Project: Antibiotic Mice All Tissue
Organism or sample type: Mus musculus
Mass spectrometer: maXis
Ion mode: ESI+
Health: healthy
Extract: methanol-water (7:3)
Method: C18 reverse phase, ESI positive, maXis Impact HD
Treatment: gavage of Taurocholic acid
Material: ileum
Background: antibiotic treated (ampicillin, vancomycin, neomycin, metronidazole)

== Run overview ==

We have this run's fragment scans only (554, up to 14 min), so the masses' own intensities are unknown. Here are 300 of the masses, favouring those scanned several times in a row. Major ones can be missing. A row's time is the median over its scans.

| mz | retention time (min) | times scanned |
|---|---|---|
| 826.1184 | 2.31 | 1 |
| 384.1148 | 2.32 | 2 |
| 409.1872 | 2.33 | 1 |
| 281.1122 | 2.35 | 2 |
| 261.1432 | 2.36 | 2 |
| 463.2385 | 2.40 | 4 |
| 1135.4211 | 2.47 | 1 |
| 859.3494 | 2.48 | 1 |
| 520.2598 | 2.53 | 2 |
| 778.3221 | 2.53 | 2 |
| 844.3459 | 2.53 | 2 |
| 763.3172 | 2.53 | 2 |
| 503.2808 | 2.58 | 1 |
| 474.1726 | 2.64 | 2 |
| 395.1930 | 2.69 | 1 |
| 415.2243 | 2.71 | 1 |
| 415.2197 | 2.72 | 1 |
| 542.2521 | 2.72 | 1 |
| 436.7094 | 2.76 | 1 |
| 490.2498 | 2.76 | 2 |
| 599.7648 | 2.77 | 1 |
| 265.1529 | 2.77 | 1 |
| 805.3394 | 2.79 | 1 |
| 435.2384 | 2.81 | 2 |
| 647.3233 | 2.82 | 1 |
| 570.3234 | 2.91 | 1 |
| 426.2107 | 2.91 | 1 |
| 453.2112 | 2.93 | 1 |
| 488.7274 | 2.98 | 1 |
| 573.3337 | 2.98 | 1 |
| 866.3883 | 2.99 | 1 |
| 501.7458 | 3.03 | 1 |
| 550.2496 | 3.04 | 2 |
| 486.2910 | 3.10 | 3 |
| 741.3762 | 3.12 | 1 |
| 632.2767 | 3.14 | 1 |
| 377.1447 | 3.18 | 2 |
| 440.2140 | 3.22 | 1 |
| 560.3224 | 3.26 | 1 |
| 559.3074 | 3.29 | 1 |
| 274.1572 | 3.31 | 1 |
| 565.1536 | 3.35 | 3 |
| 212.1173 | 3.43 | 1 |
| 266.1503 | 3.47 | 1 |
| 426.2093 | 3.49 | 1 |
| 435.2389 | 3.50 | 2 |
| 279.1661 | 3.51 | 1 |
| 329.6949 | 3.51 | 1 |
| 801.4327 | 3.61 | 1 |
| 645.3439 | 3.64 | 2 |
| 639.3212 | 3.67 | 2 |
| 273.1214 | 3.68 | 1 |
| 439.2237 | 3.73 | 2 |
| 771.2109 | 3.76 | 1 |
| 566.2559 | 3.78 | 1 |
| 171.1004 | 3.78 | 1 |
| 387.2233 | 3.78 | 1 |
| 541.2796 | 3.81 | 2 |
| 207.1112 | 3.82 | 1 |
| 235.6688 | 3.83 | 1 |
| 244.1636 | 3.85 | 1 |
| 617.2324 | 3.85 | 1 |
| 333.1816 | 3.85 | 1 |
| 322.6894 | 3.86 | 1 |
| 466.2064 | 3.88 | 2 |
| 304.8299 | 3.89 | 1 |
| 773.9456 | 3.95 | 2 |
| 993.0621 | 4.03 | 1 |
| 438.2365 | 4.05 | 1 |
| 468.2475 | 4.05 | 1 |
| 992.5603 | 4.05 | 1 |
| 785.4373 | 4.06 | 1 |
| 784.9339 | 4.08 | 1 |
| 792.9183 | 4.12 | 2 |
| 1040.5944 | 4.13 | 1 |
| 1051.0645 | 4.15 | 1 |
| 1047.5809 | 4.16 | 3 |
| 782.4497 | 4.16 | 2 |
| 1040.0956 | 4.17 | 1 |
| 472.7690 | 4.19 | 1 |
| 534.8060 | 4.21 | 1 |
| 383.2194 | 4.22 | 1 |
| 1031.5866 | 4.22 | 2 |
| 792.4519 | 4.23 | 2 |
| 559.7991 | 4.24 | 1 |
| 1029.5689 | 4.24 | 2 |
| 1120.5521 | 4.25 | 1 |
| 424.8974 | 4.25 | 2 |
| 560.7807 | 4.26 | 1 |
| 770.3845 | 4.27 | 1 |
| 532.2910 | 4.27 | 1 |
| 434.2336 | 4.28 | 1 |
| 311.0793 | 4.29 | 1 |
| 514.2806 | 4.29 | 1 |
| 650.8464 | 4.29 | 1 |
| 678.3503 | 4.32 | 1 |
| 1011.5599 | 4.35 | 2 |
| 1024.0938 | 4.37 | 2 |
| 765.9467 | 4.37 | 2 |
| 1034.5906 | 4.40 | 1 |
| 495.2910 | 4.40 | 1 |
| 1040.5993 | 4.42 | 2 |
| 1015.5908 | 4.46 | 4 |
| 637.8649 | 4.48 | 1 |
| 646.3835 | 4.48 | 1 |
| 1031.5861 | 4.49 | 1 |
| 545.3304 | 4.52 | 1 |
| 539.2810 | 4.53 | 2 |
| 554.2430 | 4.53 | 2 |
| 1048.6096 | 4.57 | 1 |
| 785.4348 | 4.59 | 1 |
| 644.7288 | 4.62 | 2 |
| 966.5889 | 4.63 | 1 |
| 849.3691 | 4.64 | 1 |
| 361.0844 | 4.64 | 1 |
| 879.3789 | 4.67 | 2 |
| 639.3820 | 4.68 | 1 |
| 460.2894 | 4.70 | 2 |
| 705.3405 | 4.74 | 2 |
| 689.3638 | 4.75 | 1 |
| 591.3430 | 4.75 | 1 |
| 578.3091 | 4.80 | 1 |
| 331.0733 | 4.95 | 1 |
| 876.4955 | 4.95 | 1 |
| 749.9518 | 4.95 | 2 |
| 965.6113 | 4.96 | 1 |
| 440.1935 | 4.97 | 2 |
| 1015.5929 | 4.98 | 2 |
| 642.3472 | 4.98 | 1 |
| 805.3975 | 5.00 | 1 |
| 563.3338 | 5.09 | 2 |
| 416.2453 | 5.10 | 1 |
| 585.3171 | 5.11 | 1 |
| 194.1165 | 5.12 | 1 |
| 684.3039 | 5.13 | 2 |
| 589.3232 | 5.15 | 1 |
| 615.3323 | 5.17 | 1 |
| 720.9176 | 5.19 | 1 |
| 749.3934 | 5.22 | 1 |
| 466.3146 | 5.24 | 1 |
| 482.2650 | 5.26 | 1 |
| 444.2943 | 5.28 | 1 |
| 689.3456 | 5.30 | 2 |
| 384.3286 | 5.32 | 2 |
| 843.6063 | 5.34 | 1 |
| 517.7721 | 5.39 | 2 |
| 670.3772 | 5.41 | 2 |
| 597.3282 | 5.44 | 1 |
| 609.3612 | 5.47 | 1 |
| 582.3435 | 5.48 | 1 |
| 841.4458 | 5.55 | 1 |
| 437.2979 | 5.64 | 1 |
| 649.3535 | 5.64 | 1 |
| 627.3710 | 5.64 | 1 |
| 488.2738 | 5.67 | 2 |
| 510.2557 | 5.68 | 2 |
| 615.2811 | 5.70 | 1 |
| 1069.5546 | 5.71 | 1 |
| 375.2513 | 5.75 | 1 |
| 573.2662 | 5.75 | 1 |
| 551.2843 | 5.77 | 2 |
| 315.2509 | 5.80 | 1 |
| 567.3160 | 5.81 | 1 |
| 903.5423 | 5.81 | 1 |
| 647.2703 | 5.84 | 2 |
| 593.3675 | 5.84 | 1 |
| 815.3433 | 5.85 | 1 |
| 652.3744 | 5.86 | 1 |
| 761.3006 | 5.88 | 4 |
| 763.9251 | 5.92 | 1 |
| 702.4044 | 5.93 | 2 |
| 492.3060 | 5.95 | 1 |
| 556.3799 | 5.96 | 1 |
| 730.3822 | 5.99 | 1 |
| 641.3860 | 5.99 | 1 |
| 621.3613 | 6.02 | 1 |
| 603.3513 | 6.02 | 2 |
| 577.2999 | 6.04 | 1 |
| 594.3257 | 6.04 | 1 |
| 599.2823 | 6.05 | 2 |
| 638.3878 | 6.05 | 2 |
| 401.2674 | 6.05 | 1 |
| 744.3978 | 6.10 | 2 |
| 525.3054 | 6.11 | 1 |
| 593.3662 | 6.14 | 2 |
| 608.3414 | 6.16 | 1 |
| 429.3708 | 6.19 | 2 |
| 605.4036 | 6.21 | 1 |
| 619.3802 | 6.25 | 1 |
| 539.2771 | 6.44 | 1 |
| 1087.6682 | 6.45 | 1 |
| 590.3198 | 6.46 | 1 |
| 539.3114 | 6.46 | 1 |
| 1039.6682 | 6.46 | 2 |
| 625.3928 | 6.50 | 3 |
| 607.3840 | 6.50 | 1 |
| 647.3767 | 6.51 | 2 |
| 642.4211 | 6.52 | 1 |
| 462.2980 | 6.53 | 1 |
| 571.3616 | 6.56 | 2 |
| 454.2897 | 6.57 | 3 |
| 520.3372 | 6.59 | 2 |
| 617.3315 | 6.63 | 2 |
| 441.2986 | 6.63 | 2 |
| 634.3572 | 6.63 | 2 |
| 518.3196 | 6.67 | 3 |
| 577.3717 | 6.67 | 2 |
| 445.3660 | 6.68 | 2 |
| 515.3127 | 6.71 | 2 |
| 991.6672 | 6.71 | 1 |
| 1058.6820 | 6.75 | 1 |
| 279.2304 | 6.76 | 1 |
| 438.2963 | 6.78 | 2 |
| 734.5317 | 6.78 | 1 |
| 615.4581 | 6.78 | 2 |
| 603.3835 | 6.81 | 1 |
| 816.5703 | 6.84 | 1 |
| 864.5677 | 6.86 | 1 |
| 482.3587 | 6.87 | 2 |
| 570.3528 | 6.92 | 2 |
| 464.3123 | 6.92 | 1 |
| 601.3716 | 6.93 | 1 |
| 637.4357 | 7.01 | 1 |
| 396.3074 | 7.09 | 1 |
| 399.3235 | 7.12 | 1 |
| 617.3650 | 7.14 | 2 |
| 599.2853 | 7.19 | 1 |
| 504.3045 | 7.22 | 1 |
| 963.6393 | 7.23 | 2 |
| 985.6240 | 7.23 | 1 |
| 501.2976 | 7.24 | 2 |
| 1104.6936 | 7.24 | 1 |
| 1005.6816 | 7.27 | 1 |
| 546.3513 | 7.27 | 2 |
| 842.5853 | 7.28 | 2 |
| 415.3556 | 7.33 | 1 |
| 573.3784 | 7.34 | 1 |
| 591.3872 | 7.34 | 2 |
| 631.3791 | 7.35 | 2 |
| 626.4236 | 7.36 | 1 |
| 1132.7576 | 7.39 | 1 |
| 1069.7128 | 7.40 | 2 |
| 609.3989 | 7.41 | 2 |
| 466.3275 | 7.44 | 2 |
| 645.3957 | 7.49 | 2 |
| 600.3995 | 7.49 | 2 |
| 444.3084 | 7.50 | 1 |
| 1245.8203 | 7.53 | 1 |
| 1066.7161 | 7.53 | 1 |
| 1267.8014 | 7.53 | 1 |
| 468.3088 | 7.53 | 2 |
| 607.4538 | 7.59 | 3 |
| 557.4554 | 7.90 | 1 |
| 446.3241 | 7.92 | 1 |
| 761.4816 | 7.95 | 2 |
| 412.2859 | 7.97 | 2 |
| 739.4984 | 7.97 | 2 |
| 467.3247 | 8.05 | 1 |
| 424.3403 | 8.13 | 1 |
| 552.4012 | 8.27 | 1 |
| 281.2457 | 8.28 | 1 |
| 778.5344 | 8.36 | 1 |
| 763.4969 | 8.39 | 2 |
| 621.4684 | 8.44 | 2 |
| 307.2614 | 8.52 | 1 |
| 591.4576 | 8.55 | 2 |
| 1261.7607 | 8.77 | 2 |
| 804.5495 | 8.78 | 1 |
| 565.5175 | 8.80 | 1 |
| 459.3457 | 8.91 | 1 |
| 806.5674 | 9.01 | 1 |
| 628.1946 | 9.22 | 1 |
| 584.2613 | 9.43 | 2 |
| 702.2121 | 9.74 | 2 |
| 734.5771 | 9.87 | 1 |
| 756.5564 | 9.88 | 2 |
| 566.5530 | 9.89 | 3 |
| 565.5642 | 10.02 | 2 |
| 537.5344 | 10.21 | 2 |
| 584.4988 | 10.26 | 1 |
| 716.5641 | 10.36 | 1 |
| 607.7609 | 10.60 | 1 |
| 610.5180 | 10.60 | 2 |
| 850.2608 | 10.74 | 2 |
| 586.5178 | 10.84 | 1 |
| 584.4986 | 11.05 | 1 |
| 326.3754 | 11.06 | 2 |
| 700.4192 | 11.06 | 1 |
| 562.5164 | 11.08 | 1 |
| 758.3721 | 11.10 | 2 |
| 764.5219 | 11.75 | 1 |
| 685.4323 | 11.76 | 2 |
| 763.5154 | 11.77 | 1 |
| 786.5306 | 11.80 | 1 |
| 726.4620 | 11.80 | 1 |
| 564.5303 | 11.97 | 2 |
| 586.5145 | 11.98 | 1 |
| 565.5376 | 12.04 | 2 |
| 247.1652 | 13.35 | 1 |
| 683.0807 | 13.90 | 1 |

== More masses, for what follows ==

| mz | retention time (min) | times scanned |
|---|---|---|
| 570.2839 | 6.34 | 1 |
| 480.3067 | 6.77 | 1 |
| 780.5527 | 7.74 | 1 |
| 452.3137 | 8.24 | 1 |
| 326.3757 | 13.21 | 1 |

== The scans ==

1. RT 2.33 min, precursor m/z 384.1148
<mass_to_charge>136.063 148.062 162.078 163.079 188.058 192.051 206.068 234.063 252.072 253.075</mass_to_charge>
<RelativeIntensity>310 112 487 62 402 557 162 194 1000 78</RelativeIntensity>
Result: Putatively S-N6-succinyladenosine (C14H17N5O8, [M+H]+): O=C(O)CC(Nc1ncnc2c1ncn2C1OC(CO)C(O)C1O)C(=O)O.
Peaks: 252.072 = C9H10N5O4+ from *n1cnc2c(NC(CC(=O)O)C(=O)O)ncnc21 | 234.063 = C11H10N2O4+• | 206.068 = C10H10N2O3+• | 192.051 = C7H6N5O2+ | 188.058 = C10H8N2O2+• | 162.078 = C7H8N5+ | 148.062 = C6H6N5+ | 136.063 = C7H8N2O+•

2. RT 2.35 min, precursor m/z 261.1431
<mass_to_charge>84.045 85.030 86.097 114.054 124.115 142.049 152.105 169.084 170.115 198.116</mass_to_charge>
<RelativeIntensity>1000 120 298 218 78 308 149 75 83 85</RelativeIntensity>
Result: Likely CC(C)CC(NC(CCC(N)=O)C(=O)O)C(=O)O or a close isomer (C11H20N2O5, [M+H]+). A better scan would help confirm this. Confidence 0.72.
Peaks: 142.049 = C6H8NO3+ | 114.054 = C5H8NO2+ | 86.097 = C5H12N+ | 84.045 = C4H6NO+

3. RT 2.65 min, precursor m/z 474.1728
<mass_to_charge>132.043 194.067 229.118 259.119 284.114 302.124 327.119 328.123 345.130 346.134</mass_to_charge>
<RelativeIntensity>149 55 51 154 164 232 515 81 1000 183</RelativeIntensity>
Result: [M+H]+ of C20H23N7O7, probably Folinic acid, Nc1nc(=O)c2c([nH]1)NCC(CNc1ccc(C(=O)NC(CCC(=O)O)C(=O)O)cc1)N2C=O. Confidence 0.74. Likely class: Carboxylic acids and derivatives.
Possible structures for C20H23N7O7 [M+H]+ (probability): 0.74 Folinic acid, Nc1nc(=O)c2c([nH]1)NCC(CNc1ccc(C(=O)NC(CCC(=O)O)C(=O)O)cc1)N2C=O | 0.05 CN1C(=O)c2nc(N)nc(=O)n2CC1CNc1ccc(C(=O)NC(CCC(=O)O)C(=O)O)cc1 | 0.03 10-Formyltetrahydrofolate, Nc1nc2c(c(=O)[nH]1)NC(CN(C=O)c1ccc(C(=O)NC(CCC(=O)O)C(=O)O)cc1)CN2 | 0.18 none of these
Peaks: 345.130 = C15H17N6O4+ | 302.124 = C14H16N5O3+ | 284.114 = C14H14N5O2+ | 259.119 = C13H15N4O2+ | 194.067 = C7H8N5O2+ from *C1CNc2[nH]c(N)nc(=O)c2N1C=O | 132.043 = C8H6NO+

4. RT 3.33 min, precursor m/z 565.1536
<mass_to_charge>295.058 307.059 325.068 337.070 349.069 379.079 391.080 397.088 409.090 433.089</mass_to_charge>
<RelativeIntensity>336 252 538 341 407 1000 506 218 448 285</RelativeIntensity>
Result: [M+H]+ of Isoschaftoside (C26H28O14); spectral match. O=c1cc(-c2ccc(O)cc2)oc2c(C3OC(CO)C(O)C(O)C3O)c(O)c(C3OCC(O)C(O)C3O)c(O)c12 Isomers are not excluded. Class: Phenylpropanoids and polyketides / Flavonoids.
Peaks: 433.089 = C24H17O8+ | 337.070 = C19H13O6+ | 325.068 = C18H13O6+ | 307.059 = C18H11O5+ | 295.058 = C17H11O5+

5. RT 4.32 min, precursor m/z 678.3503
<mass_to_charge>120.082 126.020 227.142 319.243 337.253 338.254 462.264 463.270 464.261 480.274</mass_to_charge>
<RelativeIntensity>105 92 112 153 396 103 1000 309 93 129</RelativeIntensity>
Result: Tentatively CC(CCC(=O)NCCS(=O)(=O)O)C1CCC2C3C(O)CC4CC(OC5OC(CO)C(O)C(O)C5O)CCC4(C)C3CC(O)C12C or a related isomer (C32H55NO12S, [M+H]+). Confidence 0.52.
Possible structures for C32H55NO12S [M+H]+ (probability): 0.43 CC(CCC(=O)NCCS(=O)(=O)O)C1CCC2C3C(O)CC4CC(OC5OC(CO)C(O)C(O)C5O)CCC4(C)C3CC(O)C12C | 0.57 none of these
Peaks: 480.274 = C29H38NO5+ | 464.261 = C25H38NO7+ | 319.243 = C21H35S+ | 227.142 = C16H19O+

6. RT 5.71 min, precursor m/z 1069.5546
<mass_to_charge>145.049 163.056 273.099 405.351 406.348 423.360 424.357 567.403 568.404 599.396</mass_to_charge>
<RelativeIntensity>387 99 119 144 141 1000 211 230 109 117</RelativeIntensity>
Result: Likely Soyasaponin bg, CC1=C(O)C(=O)CC(OC2CC(C)(C)CC3C4=CCC5C6(C)CCC(OC7OC(C(=O)O)C(O)C(O)C7OC7OC(CO)C(O)C(O)C7OC7OC(C)C(O)C(O)C7O)C(C)(CO)C6CCC5(C)C4(C)CCC23C)O1 or a close isomer (C54H84O21, [M+H]+). Confidence 0.85. Likely class: Prenol lipids.
Peaks: 599.396 = C29H59O12+ | 423.360 = C30H47O+ | 405.351 = C30H45+ | 145.049 = C6H9O4+

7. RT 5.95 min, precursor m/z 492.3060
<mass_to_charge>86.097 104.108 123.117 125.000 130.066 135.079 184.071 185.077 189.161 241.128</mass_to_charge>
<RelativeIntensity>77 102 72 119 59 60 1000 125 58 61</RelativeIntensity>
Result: Level 3: LPC 16:2 | C24H46NO7P | [M+H]+.
Peaks: 135.079 = C9H11O+ | 125.000 = C2H6O4P+ | 123.117 = C9H15+ | 104.108 = C5H14NO+ | 86.097 = C5H12N+

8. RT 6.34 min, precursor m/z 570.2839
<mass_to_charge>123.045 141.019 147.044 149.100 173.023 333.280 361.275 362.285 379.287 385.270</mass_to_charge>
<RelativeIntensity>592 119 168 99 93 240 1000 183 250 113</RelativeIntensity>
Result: A weak lead: LPS 22:6, C28H44NO9P, [M+H]+. A better scan would help confirm this. Confidence 0.52.
Peaks: 379.287 = C26H37NO+• | 362.285 = C26H36N+ | 147.044 = C9H7O2+

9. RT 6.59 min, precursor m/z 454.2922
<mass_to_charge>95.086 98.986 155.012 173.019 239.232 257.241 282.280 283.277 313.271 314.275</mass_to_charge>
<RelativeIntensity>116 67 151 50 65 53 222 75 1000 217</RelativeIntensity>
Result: lysophosphatidylethanolamine; LPE 16:0; C21H44NO7P; [M+H]+.
Peaks: 282.280 = C18H36NO+ | 95.086 = C7H11+

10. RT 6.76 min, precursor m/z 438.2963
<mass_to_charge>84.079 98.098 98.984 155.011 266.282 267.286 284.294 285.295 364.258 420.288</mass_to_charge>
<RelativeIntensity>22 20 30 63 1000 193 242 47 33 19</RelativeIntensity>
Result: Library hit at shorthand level: LPE O-16:1 | C21H44NO6P | [M+H]+.
Peaks: 420.288 = C21H43NO5P+ (loss of H2O) | 284.294 = C18H38NO+ | 155.011 = C3H8O5P+ | 98.984 = H4O4P+

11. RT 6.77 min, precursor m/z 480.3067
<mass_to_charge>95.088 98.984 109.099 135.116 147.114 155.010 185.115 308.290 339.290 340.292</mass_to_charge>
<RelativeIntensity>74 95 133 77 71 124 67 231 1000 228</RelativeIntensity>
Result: Level 3: LPE 18:1 | C23H46NO7P | [M+H]+.
Peaks: 339.290 = C21H39O3+ | 155.010 = C3H8O5P+ | 135.116 = C10H15+ | 98.984 = H4O4P+

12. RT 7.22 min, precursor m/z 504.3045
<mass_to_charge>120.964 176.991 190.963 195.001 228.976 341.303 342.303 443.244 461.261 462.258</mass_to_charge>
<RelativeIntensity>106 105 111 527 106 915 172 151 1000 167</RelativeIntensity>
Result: A weak lead: LPE 18:0, C23H48NO7P, [M+Na]+. Confidence 0.67.
Peaks: 462.258 = C20H42NNaO7P+ (loss of C3H6) | 461.261 = C21H43NaO7P+ (loss of C2H5N) | 341.303 = C21H41O3+

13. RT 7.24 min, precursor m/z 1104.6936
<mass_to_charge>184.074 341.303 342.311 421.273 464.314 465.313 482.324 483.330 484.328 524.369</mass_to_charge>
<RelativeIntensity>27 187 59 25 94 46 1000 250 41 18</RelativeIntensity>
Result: Probably LPC 20:4, C28H50NO7P, as [2M+NH4]+. Another ion of the same compound would help confirm this. Confidence 0.71.
Peaks: 342.311 = C19H40N3O2+

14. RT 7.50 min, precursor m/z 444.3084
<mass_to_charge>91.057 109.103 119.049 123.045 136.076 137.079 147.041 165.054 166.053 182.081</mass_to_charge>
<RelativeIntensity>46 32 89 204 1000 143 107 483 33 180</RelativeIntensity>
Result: [M+H]+ of FA 18:2 amide of tyrosine, C27H41NO4; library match, given at the level the spectrum supports. The chain is known only by its carbons and double bonds. Compound class: N-acyl amide.
Peaks: 182.081 = C9H12NO3+ | 165.054 = C9H9O3+ | 136.076 = C8H10NO+ | 119.049 = C8H7O+

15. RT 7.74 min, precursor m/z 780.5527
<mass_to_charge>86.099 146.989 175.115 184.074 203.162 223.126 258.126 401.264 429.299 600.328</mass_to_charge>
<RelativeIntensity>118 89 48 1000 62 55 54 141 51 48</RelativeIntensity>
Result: [M+H]+ of PC 36:5, C44H78NO8P (rule-based lipid annotation).
Peaks: 401.264 = C18H42O7P+

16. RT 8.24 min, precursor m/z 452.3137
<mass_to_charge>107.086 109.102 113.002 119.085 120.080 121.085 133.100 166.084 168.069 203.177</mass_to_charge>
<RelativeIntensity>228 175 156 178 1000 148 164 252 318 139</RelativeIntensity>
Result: A weak lead: FA 20:4 amide of phenylalanine, C29H41NO3, [M+H]+.

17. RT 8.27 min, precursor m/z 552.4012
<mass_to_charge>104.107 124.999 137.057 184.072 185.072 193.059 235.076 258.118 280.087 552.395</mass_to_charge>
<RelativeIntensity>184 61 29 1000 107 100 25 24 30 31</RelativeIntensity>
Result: lysophosphatidylcholine; LPC 20:0; C28H58NO7P; [M+H]+.
Peaks: 552.395 = C28H59NO7P+ (precursor) | 184.072 = C5H15NO4P+ | 124.999 = C2H6O4P+ | 104.107 = C5H14NO+

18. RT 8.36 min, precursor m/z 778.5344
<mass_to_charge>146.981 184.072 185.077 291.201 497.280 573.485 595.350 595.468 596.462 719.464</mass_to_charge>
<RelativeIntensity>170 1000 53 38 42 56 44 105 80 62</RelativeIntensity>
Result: A weak lead: PC 36:6, C44H76NO8P, [M+H]+. Confidence 0.63.
Peaks: 719.464 = C41H68O8P+ (loss of C3H9N) | 596.462 = C31H67NO7P+ | 573.485 = C37H65O4+ | 184.072 = C5H15NO4P+

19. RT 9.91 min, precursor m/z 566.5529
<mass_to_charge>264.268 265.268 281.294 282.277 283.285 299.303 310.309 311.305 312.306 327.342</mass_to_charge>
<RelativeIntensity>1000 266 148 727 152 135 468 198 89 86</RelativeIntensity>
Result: A weak lead: Cer 36:1;O2, C36H71NO3, [M+H]+. Confidence 0.57.
Peaks: 310.309 = C20H40NO+ | 282.277 = C18H36NO+ | 264.268 = C18H34N+

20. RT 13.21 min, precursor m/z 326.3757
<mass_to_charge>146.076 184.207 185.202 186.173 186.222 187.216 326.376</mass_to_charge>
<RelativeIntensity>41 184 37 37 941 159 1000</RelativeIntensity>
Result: Likely Didecyl-dimethylammonium, CCCCCCCCCC[N+](C)(C)CCCCCCCCCC or a close isomer (C22H48N, [M]+). A better scan would help confirm this. Confidence 0.88.
Peaks: 326.376 = C22H48N+ (precursor) | 186.222 = C12H28N+

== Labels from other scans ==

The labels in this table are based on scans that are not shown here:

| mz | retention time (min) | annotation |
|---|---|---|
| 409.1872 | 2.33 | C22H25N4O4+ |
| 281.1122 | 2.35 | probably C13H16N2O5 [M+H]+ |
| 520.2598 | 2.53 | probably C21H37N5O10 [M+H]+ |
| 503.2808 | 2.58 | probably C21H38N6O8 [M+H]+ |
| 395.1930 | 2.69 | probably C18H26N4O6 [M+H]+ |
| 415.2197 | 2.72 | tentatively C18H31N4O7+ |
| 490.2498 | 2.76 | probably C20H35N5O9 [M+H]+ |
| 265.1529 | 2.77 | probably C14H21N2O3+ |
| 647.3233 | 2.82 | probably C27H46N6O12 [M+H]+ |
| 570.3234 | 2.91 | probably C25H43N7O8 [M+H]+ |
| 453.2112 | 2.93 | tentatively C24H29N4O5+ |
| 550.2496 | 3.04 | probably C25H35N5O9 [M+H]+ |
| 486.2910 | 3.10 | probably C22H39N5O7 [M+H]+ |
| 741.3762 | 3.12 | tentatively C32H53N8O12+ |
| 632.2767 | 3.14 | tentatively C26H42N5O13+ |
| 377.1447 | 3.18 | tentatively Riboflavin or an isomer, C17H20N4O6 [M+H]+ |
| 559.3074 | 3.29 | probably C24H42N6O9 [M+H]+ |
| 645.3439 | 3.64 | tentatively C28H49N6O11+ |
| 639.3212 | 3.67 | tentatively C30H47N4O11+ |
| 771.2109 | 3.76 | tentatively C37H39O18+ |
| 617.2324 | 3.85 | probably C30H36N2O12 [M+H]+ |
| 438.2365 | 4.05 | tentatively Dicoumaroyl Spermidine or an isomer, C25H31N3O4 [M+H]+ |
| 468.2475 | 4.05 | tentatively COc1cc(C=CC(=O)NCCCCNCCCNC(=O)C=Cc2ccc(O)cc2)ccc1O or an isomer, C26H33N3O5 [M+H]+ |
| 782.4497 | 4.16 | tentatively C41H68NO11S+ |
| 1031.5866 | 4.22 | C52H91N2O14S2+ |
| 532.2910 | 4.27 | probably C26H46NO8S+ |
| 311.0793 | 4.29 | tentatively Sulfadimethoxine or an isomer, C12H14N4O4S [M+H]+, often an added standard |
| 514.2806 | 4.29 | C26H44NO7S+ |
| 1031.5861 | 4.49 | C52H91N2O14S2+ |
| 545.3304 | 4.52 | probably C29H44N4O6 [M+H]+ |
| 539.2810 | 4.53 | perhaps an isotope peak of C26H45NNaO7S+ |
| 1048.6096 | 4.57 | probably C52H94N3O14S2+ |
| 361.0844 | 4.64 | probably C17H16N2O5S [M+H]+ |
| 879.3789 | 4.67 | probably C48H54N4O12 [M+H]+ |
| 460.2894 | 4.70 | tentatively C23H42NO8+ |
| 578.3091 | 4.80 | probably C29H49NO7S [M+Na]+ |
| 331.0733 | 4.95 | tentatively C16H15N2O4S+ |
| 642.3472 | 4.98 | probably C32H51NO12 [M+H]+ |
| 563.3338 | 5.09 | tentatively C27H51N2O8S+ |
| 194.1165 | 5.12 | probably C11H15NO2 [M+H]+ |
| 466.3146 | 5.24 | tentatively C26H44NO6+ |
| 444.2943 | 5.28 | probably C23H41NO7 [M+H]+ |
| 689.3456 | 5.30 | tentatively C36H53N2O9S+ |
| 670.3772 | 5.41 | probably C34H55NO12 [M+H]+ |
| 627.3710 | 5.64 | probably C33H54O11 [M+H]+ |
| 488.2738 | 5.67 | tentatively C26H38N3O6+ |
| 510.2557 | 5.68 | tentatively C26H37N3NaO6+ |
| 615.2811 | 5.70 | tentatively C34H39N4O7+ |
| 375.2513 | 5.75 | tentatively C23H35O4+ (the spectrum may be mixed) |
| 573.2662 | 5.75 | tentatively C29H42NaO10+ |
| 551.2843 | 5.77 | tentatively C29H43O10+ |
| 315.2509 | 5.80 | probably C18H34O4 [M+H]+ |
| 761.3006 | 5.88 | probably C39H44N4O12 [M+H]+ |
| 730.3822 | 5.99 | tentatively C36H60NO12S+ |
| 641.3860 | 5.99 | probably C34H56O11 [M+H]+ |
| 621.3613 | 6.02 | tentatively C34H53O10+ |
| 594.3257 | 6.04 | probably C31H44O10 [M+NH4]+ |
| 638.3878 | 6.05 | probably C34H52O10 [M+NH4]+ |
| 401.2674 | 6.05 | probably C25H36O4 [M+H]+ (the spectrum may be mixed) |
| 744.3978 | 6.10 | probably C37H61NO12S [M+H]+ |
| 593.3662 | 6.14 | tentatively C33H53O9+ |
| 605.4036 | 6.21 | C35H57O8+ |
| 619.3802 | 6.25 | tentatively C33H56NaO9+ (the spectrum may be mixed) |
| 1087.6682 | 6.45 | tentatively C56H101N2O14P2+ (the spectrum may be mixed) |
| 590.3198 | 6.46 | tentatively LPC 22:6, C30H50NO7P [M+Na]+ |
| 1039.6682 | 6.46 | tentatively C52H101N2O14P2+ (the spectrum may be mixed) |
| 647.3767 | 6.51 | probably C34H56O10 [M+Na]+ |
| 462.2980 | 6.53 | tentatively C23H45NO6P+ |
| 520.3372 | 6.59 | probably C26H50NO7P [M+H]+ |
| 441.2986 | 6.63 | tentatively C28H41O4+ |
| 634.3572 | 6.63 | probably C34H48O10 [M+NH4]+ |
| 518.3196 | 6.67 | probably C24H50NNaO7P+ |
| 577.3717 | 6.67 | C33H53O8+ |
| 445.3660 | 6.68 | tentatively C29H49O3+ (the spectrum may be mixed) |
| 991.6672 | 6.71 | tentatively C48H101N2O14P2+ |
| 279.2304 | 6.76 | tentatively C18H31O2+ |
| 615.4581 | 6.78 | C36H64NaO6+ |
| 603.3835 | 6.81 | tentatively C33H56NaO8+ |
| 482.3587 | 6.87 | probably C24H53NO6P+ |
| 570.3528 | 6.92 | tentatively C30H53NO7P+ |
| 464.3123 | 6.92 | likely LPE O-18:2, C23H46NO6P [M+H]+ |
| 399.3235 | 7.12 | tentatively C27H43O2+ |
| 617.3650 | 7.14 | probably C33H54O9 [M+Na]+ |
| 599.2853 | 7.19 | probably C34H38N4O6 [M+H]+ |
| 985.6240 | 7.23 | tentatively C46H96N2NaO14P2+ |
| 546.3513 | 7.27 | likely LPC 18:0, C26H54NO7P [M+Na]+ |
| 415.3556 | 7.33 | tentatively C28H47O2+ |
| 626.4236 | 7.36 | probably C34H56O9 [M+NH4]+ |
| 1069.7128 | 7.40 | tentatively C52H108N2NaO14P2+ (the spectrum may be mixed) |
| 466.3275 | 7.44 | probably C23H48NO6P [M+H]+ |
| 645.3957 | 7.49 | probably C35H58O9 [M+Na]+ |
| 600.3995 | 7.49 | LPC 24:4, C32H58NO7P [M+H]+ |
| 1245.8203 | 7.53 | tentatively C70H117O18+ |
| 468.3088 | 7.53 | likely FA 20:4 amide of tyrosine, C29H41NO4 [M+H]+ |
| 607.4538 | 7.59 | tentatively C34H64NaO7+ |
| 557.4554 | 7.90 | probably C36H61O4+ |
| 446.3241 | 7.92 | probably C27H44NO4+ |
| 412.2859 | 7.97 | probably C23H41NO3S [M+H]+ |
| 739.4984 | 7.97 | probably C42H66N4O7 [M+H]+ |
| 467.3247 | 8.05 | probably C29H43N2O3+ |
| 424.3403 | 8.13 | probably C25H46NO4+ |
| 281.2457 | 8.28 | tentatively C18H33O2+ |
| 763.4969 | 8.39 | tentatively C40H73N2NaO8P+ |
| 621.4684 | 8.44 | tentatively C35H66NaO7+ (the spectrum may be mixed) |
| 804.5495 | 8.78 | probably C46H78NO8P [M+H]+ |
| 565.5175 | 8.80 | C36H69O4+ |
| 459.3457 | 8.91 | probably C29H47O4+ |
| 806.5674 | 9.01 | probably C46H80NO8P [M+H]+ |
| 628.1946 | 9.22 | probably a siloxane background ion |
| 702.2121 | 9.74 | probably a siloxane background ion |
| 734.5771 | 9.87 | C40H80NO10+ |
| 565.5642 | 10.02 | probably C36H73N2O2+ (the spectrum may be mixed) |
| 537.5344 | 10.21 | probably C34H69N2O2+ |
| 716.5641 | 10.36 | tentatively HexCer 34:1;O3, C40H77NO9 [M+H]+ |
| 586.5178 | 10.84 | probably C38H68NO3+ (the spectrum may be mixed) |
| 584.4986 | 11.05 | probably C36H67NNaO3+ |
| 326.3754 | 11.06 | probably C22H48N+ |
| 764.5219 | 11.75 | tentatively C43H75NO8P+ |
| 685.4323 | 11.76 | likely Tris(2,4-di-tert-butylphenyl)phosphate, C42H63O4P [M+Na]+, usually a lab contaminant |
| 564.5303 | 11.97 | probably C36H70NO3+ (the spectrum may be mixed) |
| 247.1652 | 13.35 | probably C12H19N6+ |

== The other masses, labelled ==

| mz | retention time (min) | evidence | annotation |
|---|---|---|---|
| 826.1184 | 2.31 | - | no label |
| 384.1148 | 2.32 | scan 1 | putatively S-N6-succinyladenosine, C14H17N5O8 [M+H]+ |
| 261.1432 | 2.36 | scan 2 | likely CC(C)CC(NC(CCC(N)=O)C(=O)O)C(=O)O or an isomer, C11H20N2O5 [M+H]+ |
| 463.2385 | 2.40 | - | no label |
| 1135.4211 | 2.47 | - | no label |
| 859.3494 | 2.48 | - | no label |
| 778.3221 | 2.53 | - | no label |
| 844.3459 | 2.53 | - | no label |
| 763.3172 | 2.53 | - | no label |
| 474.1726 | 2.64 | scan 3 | likely Folinic acid, C20H23N7O7 [M+H]+ |
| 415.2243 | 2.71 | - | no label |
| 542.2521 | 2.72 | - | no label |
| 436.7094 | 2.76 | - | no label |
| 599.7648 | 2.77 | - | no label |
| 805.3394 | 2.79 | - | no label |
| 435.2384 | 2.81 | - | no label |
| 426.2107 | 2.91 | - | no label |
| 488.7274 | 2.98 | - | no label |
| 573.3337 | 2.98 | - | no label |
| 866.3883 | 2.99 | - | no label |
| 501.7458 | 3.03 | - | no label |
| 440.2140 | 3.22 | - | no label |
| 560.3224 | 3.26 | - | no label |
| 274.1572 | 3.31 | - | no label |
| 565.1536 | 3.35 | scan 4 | putatively Isoschaftoside, C26H28O14 [M+H]+ |
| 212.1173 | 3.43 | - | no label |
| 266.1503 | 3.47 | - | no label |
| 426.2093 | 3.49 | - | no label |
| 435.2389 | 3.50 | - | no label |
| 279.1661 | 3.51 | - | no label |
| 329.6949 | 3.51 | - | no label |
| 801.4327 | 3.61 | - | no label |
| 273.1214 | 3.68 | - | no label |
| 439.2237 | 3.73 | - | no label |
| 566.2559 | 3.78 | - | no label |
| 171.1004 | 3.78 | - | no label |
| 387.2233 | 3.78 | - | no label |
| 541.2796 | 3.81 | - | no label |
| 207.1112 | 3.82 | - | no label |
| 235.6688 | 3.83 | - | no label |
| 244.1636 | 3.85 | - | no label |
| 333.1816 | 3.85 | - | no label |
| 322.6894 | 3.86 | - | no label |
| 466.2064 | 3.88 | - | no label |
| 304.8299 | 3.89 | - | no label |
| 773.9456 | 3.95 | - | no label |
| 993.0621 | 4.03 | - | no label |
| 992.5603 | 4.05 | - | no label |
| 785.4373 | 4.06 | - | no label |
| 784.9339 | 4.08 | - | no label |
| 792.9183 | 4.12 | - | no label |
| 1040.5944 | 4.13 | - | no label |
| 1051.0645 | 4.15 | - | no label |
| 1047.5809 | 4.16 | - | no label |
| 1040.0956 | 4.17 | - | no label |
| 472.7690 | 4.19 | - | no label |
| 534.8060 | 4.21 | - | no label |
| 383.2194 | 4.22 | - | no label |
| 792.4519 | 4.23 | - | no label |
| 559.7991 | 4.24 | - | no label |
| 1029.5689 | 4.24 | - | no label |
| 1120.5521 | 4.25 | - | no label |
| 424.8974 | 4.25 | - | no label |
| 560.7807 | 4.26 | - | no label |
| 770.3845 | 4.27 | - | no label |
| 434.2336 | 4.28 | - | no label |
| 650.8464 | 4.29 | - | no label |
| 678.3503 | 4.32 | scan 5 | tentatively CC(CCC(=O)NCCS(=O)(=O)O)C1CCC2C3C(O)CC4CC(OC5OC(CO)C(O)C(O)C5O)CCC4(C)C3CC(O)C12C or an isomer, C32H55NO12S [M+H]+ |
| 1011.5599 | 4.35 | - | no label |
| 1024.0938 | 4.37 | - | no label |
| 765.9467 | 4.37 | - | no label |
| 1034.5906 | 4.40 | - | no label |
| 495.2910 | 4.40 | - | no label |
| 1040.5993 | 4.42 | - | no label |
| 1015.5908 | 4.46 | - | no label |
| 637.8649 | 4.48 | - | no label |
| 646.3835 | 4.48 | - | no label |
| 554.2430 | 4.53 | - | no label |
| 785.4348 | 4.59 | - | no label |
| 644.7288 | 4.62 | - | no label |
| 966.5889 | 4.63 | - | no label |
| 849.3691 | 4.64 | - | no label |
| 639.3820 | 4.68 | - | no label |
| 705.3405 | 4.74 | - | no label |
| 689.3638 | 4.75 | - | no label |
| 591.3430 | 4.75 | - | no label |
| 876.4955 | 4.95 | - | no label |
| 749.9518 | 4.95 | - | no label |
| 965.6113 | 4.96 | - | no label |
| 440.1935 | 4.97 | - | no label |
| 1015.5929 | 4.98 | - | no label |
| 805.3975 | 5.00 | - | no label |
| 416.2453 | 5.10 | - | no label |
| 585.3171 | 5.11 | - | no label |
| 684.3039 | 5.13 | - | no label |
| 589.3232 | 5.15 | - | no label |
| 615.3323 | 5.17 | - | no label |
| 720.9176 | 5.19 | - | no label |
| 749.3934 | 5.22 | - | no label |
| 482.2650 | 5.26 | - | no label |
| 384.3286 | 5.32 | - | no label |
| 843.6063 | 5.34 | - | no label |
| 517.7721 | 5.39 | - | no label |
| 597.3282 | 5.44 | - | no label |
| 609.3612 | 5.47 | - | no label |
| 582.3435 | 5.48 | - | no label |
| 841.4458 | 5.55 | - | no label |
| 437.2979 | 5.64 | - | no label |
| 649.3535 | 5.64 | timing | probably [M+Na]+ of the molecule that gives 627.3710 (C33H54O11) |
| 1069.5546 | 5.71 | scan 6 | likely Soyasaponin bg or an isomer, C54H84O21 [M+H]+ |
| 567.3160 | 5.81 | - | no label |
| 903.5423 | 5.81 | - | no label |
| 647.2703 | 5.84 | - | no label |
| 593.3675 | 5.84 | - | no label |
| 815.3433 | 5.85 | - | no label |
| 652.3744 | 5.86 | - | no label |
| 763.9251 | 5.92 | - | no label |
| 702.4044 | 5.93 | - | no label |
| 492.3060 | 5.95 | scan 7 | LPC 16:2, C24H46NO7P [M+H]+ |
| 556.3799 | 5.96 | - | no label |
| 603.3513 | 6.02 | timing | probably [M+H-H2O]+ of the molecule that gives 638.3878 (C34H52O10) |
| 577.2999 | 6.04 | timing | probably [M+H]+ of the molecule that gives 594.3257 (C31H44O10) |
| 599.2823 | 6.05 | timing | probably [M+Na]+ of the molecule that gives 594.3257 (C31H44O10) |
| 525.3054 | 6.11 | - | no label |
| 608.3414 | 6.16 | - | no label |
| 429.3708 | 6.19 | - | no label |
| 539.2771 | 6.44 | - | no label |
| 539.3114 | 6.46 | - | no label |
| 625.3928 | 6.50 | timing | probably [M+H]+ of the molecule that gives 647.3767 (C34H56O10) |
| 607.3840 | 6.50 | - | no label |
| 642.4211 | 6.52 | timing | probably [M+NH4]+ of the molecule that gives 647.3767 (C34H56O10) |
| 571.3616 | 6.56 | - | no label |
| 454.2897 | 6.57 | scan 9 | LPE 16:0, C21H44NO7P [M+H]+ |
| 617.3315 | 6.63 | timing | probably [M+H]+ of the molecule that gives 634.3572 (C34H48O10) |
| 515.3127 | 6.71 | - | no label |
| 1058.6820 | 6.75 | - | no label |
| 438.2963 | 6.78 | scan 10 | putatively LPE O-16:1, C21H44NO6P [M+H]+ |
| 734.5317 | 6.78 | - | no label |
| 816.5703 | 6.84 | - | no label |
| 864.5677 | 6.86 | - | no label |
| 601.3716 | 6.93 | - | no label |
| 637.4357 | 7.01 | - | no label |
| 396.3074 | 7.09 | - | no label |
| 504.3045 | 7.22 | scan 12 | tentatively LPE 18:0, C23H48NO7P [M+Na]+ |
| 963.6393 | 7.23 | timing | probably [2M+H]+ of the molecule that gives 504.3045 (tentatively LPE 18:0) |
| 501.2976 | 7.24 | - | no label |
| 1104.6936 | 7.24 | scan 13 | likely LPC 20:4, C28H50NO7P [2M+NH4]+ |
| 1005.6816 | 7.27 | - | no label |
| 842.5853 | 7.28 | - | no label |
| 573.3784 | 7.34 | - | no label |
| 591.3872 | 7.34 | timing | probably [M+H-H2O]+ of the molecule that gives 626.4236 (C34H56O9) |
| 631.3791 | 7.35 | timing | probably [M+Na]+ of the molecule that gives 626.4236 (C34H56O9) |
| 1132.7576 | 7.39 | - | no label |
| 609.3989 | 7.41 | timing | probably [M+H]+ of the molecule that gives 626.4236 (C34H56O9) |
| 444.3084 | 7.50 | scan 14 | putatively FA 18:2 amide of tyrosine, C27H41NO4 [M+H]+ |
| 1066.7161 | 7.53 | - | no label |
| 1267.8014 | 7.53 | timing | probably [2M+Na]+ of the molecule that gives 645.3957 (C35H58O9) |
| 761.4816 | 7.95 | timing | probably [M+Na]+ of the molecule that gives 739.4984 (C42H66N4O7) |
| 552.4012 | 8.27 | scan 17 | LPC 20:0, C28H58NO7P [M+H]+ |
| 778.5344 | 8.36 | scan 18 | tentatively PC 36:6, C44H76NO8P [M+H]+ |
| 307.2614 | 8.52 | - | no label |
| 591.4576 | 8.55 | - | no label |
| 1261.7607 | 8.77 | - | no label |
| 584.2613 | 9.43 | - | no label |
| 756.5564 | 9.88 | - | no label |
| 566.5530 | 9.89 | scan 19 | tentatively Cer 36:1;O2, C36H71NO3 [M+H]+ |
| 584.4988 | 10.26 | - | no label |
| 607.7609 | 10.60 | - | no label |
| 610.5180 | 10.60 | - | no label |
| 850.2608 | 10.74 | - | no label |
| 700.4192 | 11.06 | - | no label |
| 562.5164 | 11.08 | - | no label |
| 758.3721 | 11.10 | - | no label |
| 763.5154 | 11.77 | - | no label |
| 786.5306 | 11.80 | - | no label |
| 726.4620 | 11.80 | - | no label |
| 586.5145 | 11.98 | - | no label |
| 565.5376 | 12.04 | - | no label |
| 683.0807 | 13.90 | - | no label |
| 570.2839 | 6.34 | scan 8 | tentatively LPS 22:6, C28H44NO9P [M+H]+ |
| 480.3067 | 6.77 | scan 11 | LPE 18:1, C23H46NO7P [M+H]+ |
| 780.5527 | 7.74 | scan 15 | PC 36:5, C44H78NO8P [M+H]+ |
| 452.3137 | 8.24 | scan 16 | tentatively FA 20:4 amide of phenylalanine, C29H41NO3 [M+H]+ |
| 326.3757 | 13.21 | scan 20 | likely Didecyl-dimethylammonium or an isomer, C22H48N [M]+, usually a lab contaminant |

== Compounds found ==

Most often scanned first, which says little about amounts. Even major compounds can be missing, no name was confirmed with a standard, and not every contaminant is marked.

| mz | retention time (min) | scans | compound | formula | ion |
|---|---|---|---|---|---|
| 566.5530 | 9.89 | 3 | tentatively Cer 36:1;O2 | C36H71NO3 | [M+H]+ |
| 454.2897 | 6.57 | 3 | LPE 16:0 | C21H44NO7P | [M+H]+ |
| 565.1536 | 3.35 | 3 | putatively Isoschaftoside | C26H28O14 | [M+H]+ |
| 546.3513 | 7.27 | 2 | likely LPC 18:0 | C26H54NO7P | [M+Na]+ |
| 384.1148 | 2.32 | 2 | putatively S-N6-succinyladenosine | C14H17N5O8 | [M+H]+ |
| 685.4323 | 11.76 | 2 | likely Tris(2,4-di-tert-butylphenyl)phosphate, usually a lab contaminant | C42H63O4P | [M+Na]+ |
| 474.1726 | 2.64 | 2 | likely Folinic acid | C20H23N7O7 | [M+H]+ |
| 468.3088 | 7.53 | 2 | likely FA 20:4 amide of tyrosine | C29H41NO4 | [M+H]+ |
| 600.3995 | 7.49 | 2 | LPC 24:4 | C32H58NO7P | [M+H]+ |
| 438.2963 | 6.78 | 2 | putatively LPE O-16:1 | C21H44NO6P | [M+H]+ |
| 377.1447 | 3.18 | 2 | tentatively Riboflavin or an isomer | C17H20N4O6 | [M+H]+ |
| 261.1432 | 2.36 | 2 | likely CC(C)CC(NC(CCC(N)=O)C(=O)O)C(=O)O or an isomer | C11H20N2O5 | [M+H]+ |
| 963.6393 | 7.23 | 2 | tentatively LPE 18:0 | C23H48NO7P | probably [2M+H]+ |
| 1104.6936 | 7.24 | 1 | likely LPC 20:4 | C28H50NO7P | [2M+NH4]+ |
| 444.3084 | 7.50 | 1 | putatively FA 18:2 amide of tyrosine | C27H41NO4 | [M+H]+ |
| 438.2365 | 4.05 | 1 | tentatively Dicoumaroyl Spermidine or an isomer | C25H31N3O4 | [M+H]+ |
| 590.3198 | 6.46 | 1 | tentatively LPC 22:6 | C30H50NO7P | [M+Na]+ |
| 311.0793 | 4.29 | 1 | tentatively Sulfadimethoxine or an isomer, often an added standard | C12H14N4O4S | [M+H]+ |
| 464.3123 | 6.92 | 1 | likely LPE O-18:2 | C23H46NO6P | [M+H]+ |
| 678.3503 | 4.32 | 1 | tentatively CC(CCC(=O)NCCS(=O)(=O)O)C1CCC2C3C(O)CC4CC(OC5OC(CO)C(O)C(O)C5O)CCC4(C)C3CC(O)C12C or an isomer | C32H55NO12S | [M+H]+ |
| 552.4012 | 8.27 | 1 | LPC 20:0 | C28H58NO7P | [M+H]+ |
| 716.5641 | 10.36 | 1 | tentatively HexCer 34:1;O3 | C40H77NO9 | [M+H]+ |
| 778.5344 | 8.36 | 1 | tentatively PC 36:6 | C44H76NO8P | [M+H]+ |
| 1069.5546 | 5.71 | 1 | likely Soyasaponin bg or an isomer | C54H84O21 | [M+H]+ |
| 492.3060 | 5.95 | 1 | LPC 16:2 | C24H46NO7P | [M+H]+ |
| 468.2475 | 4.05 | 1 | tentatively COc1cc(C=CC(=O)NCCCCNCCCNC(=O)C=Cc2ccc(O)cc2)ccc1O or an isomer | C26H33N3O5 | [M+H]+ |
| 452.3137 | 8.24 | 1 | tentatively FA 20:4 amide of phenylalanine | C29H41NO3 | [M+H]+ |
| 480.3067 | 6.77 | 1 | LPE 18:1 | C23H46NO7P | [M+H]+ |
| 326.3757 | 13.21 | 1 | likely Didecyl-dimethylammonium or an isomer, usually a lab contaminant | C22H48N | [M]+ |
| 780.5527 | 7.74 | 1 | PC 36:5 | C44H78NO8P | [M+H]+ |
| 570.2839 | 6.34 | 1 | tentatively LPS 22:6 | C28H44NO9P | [M+H]+ |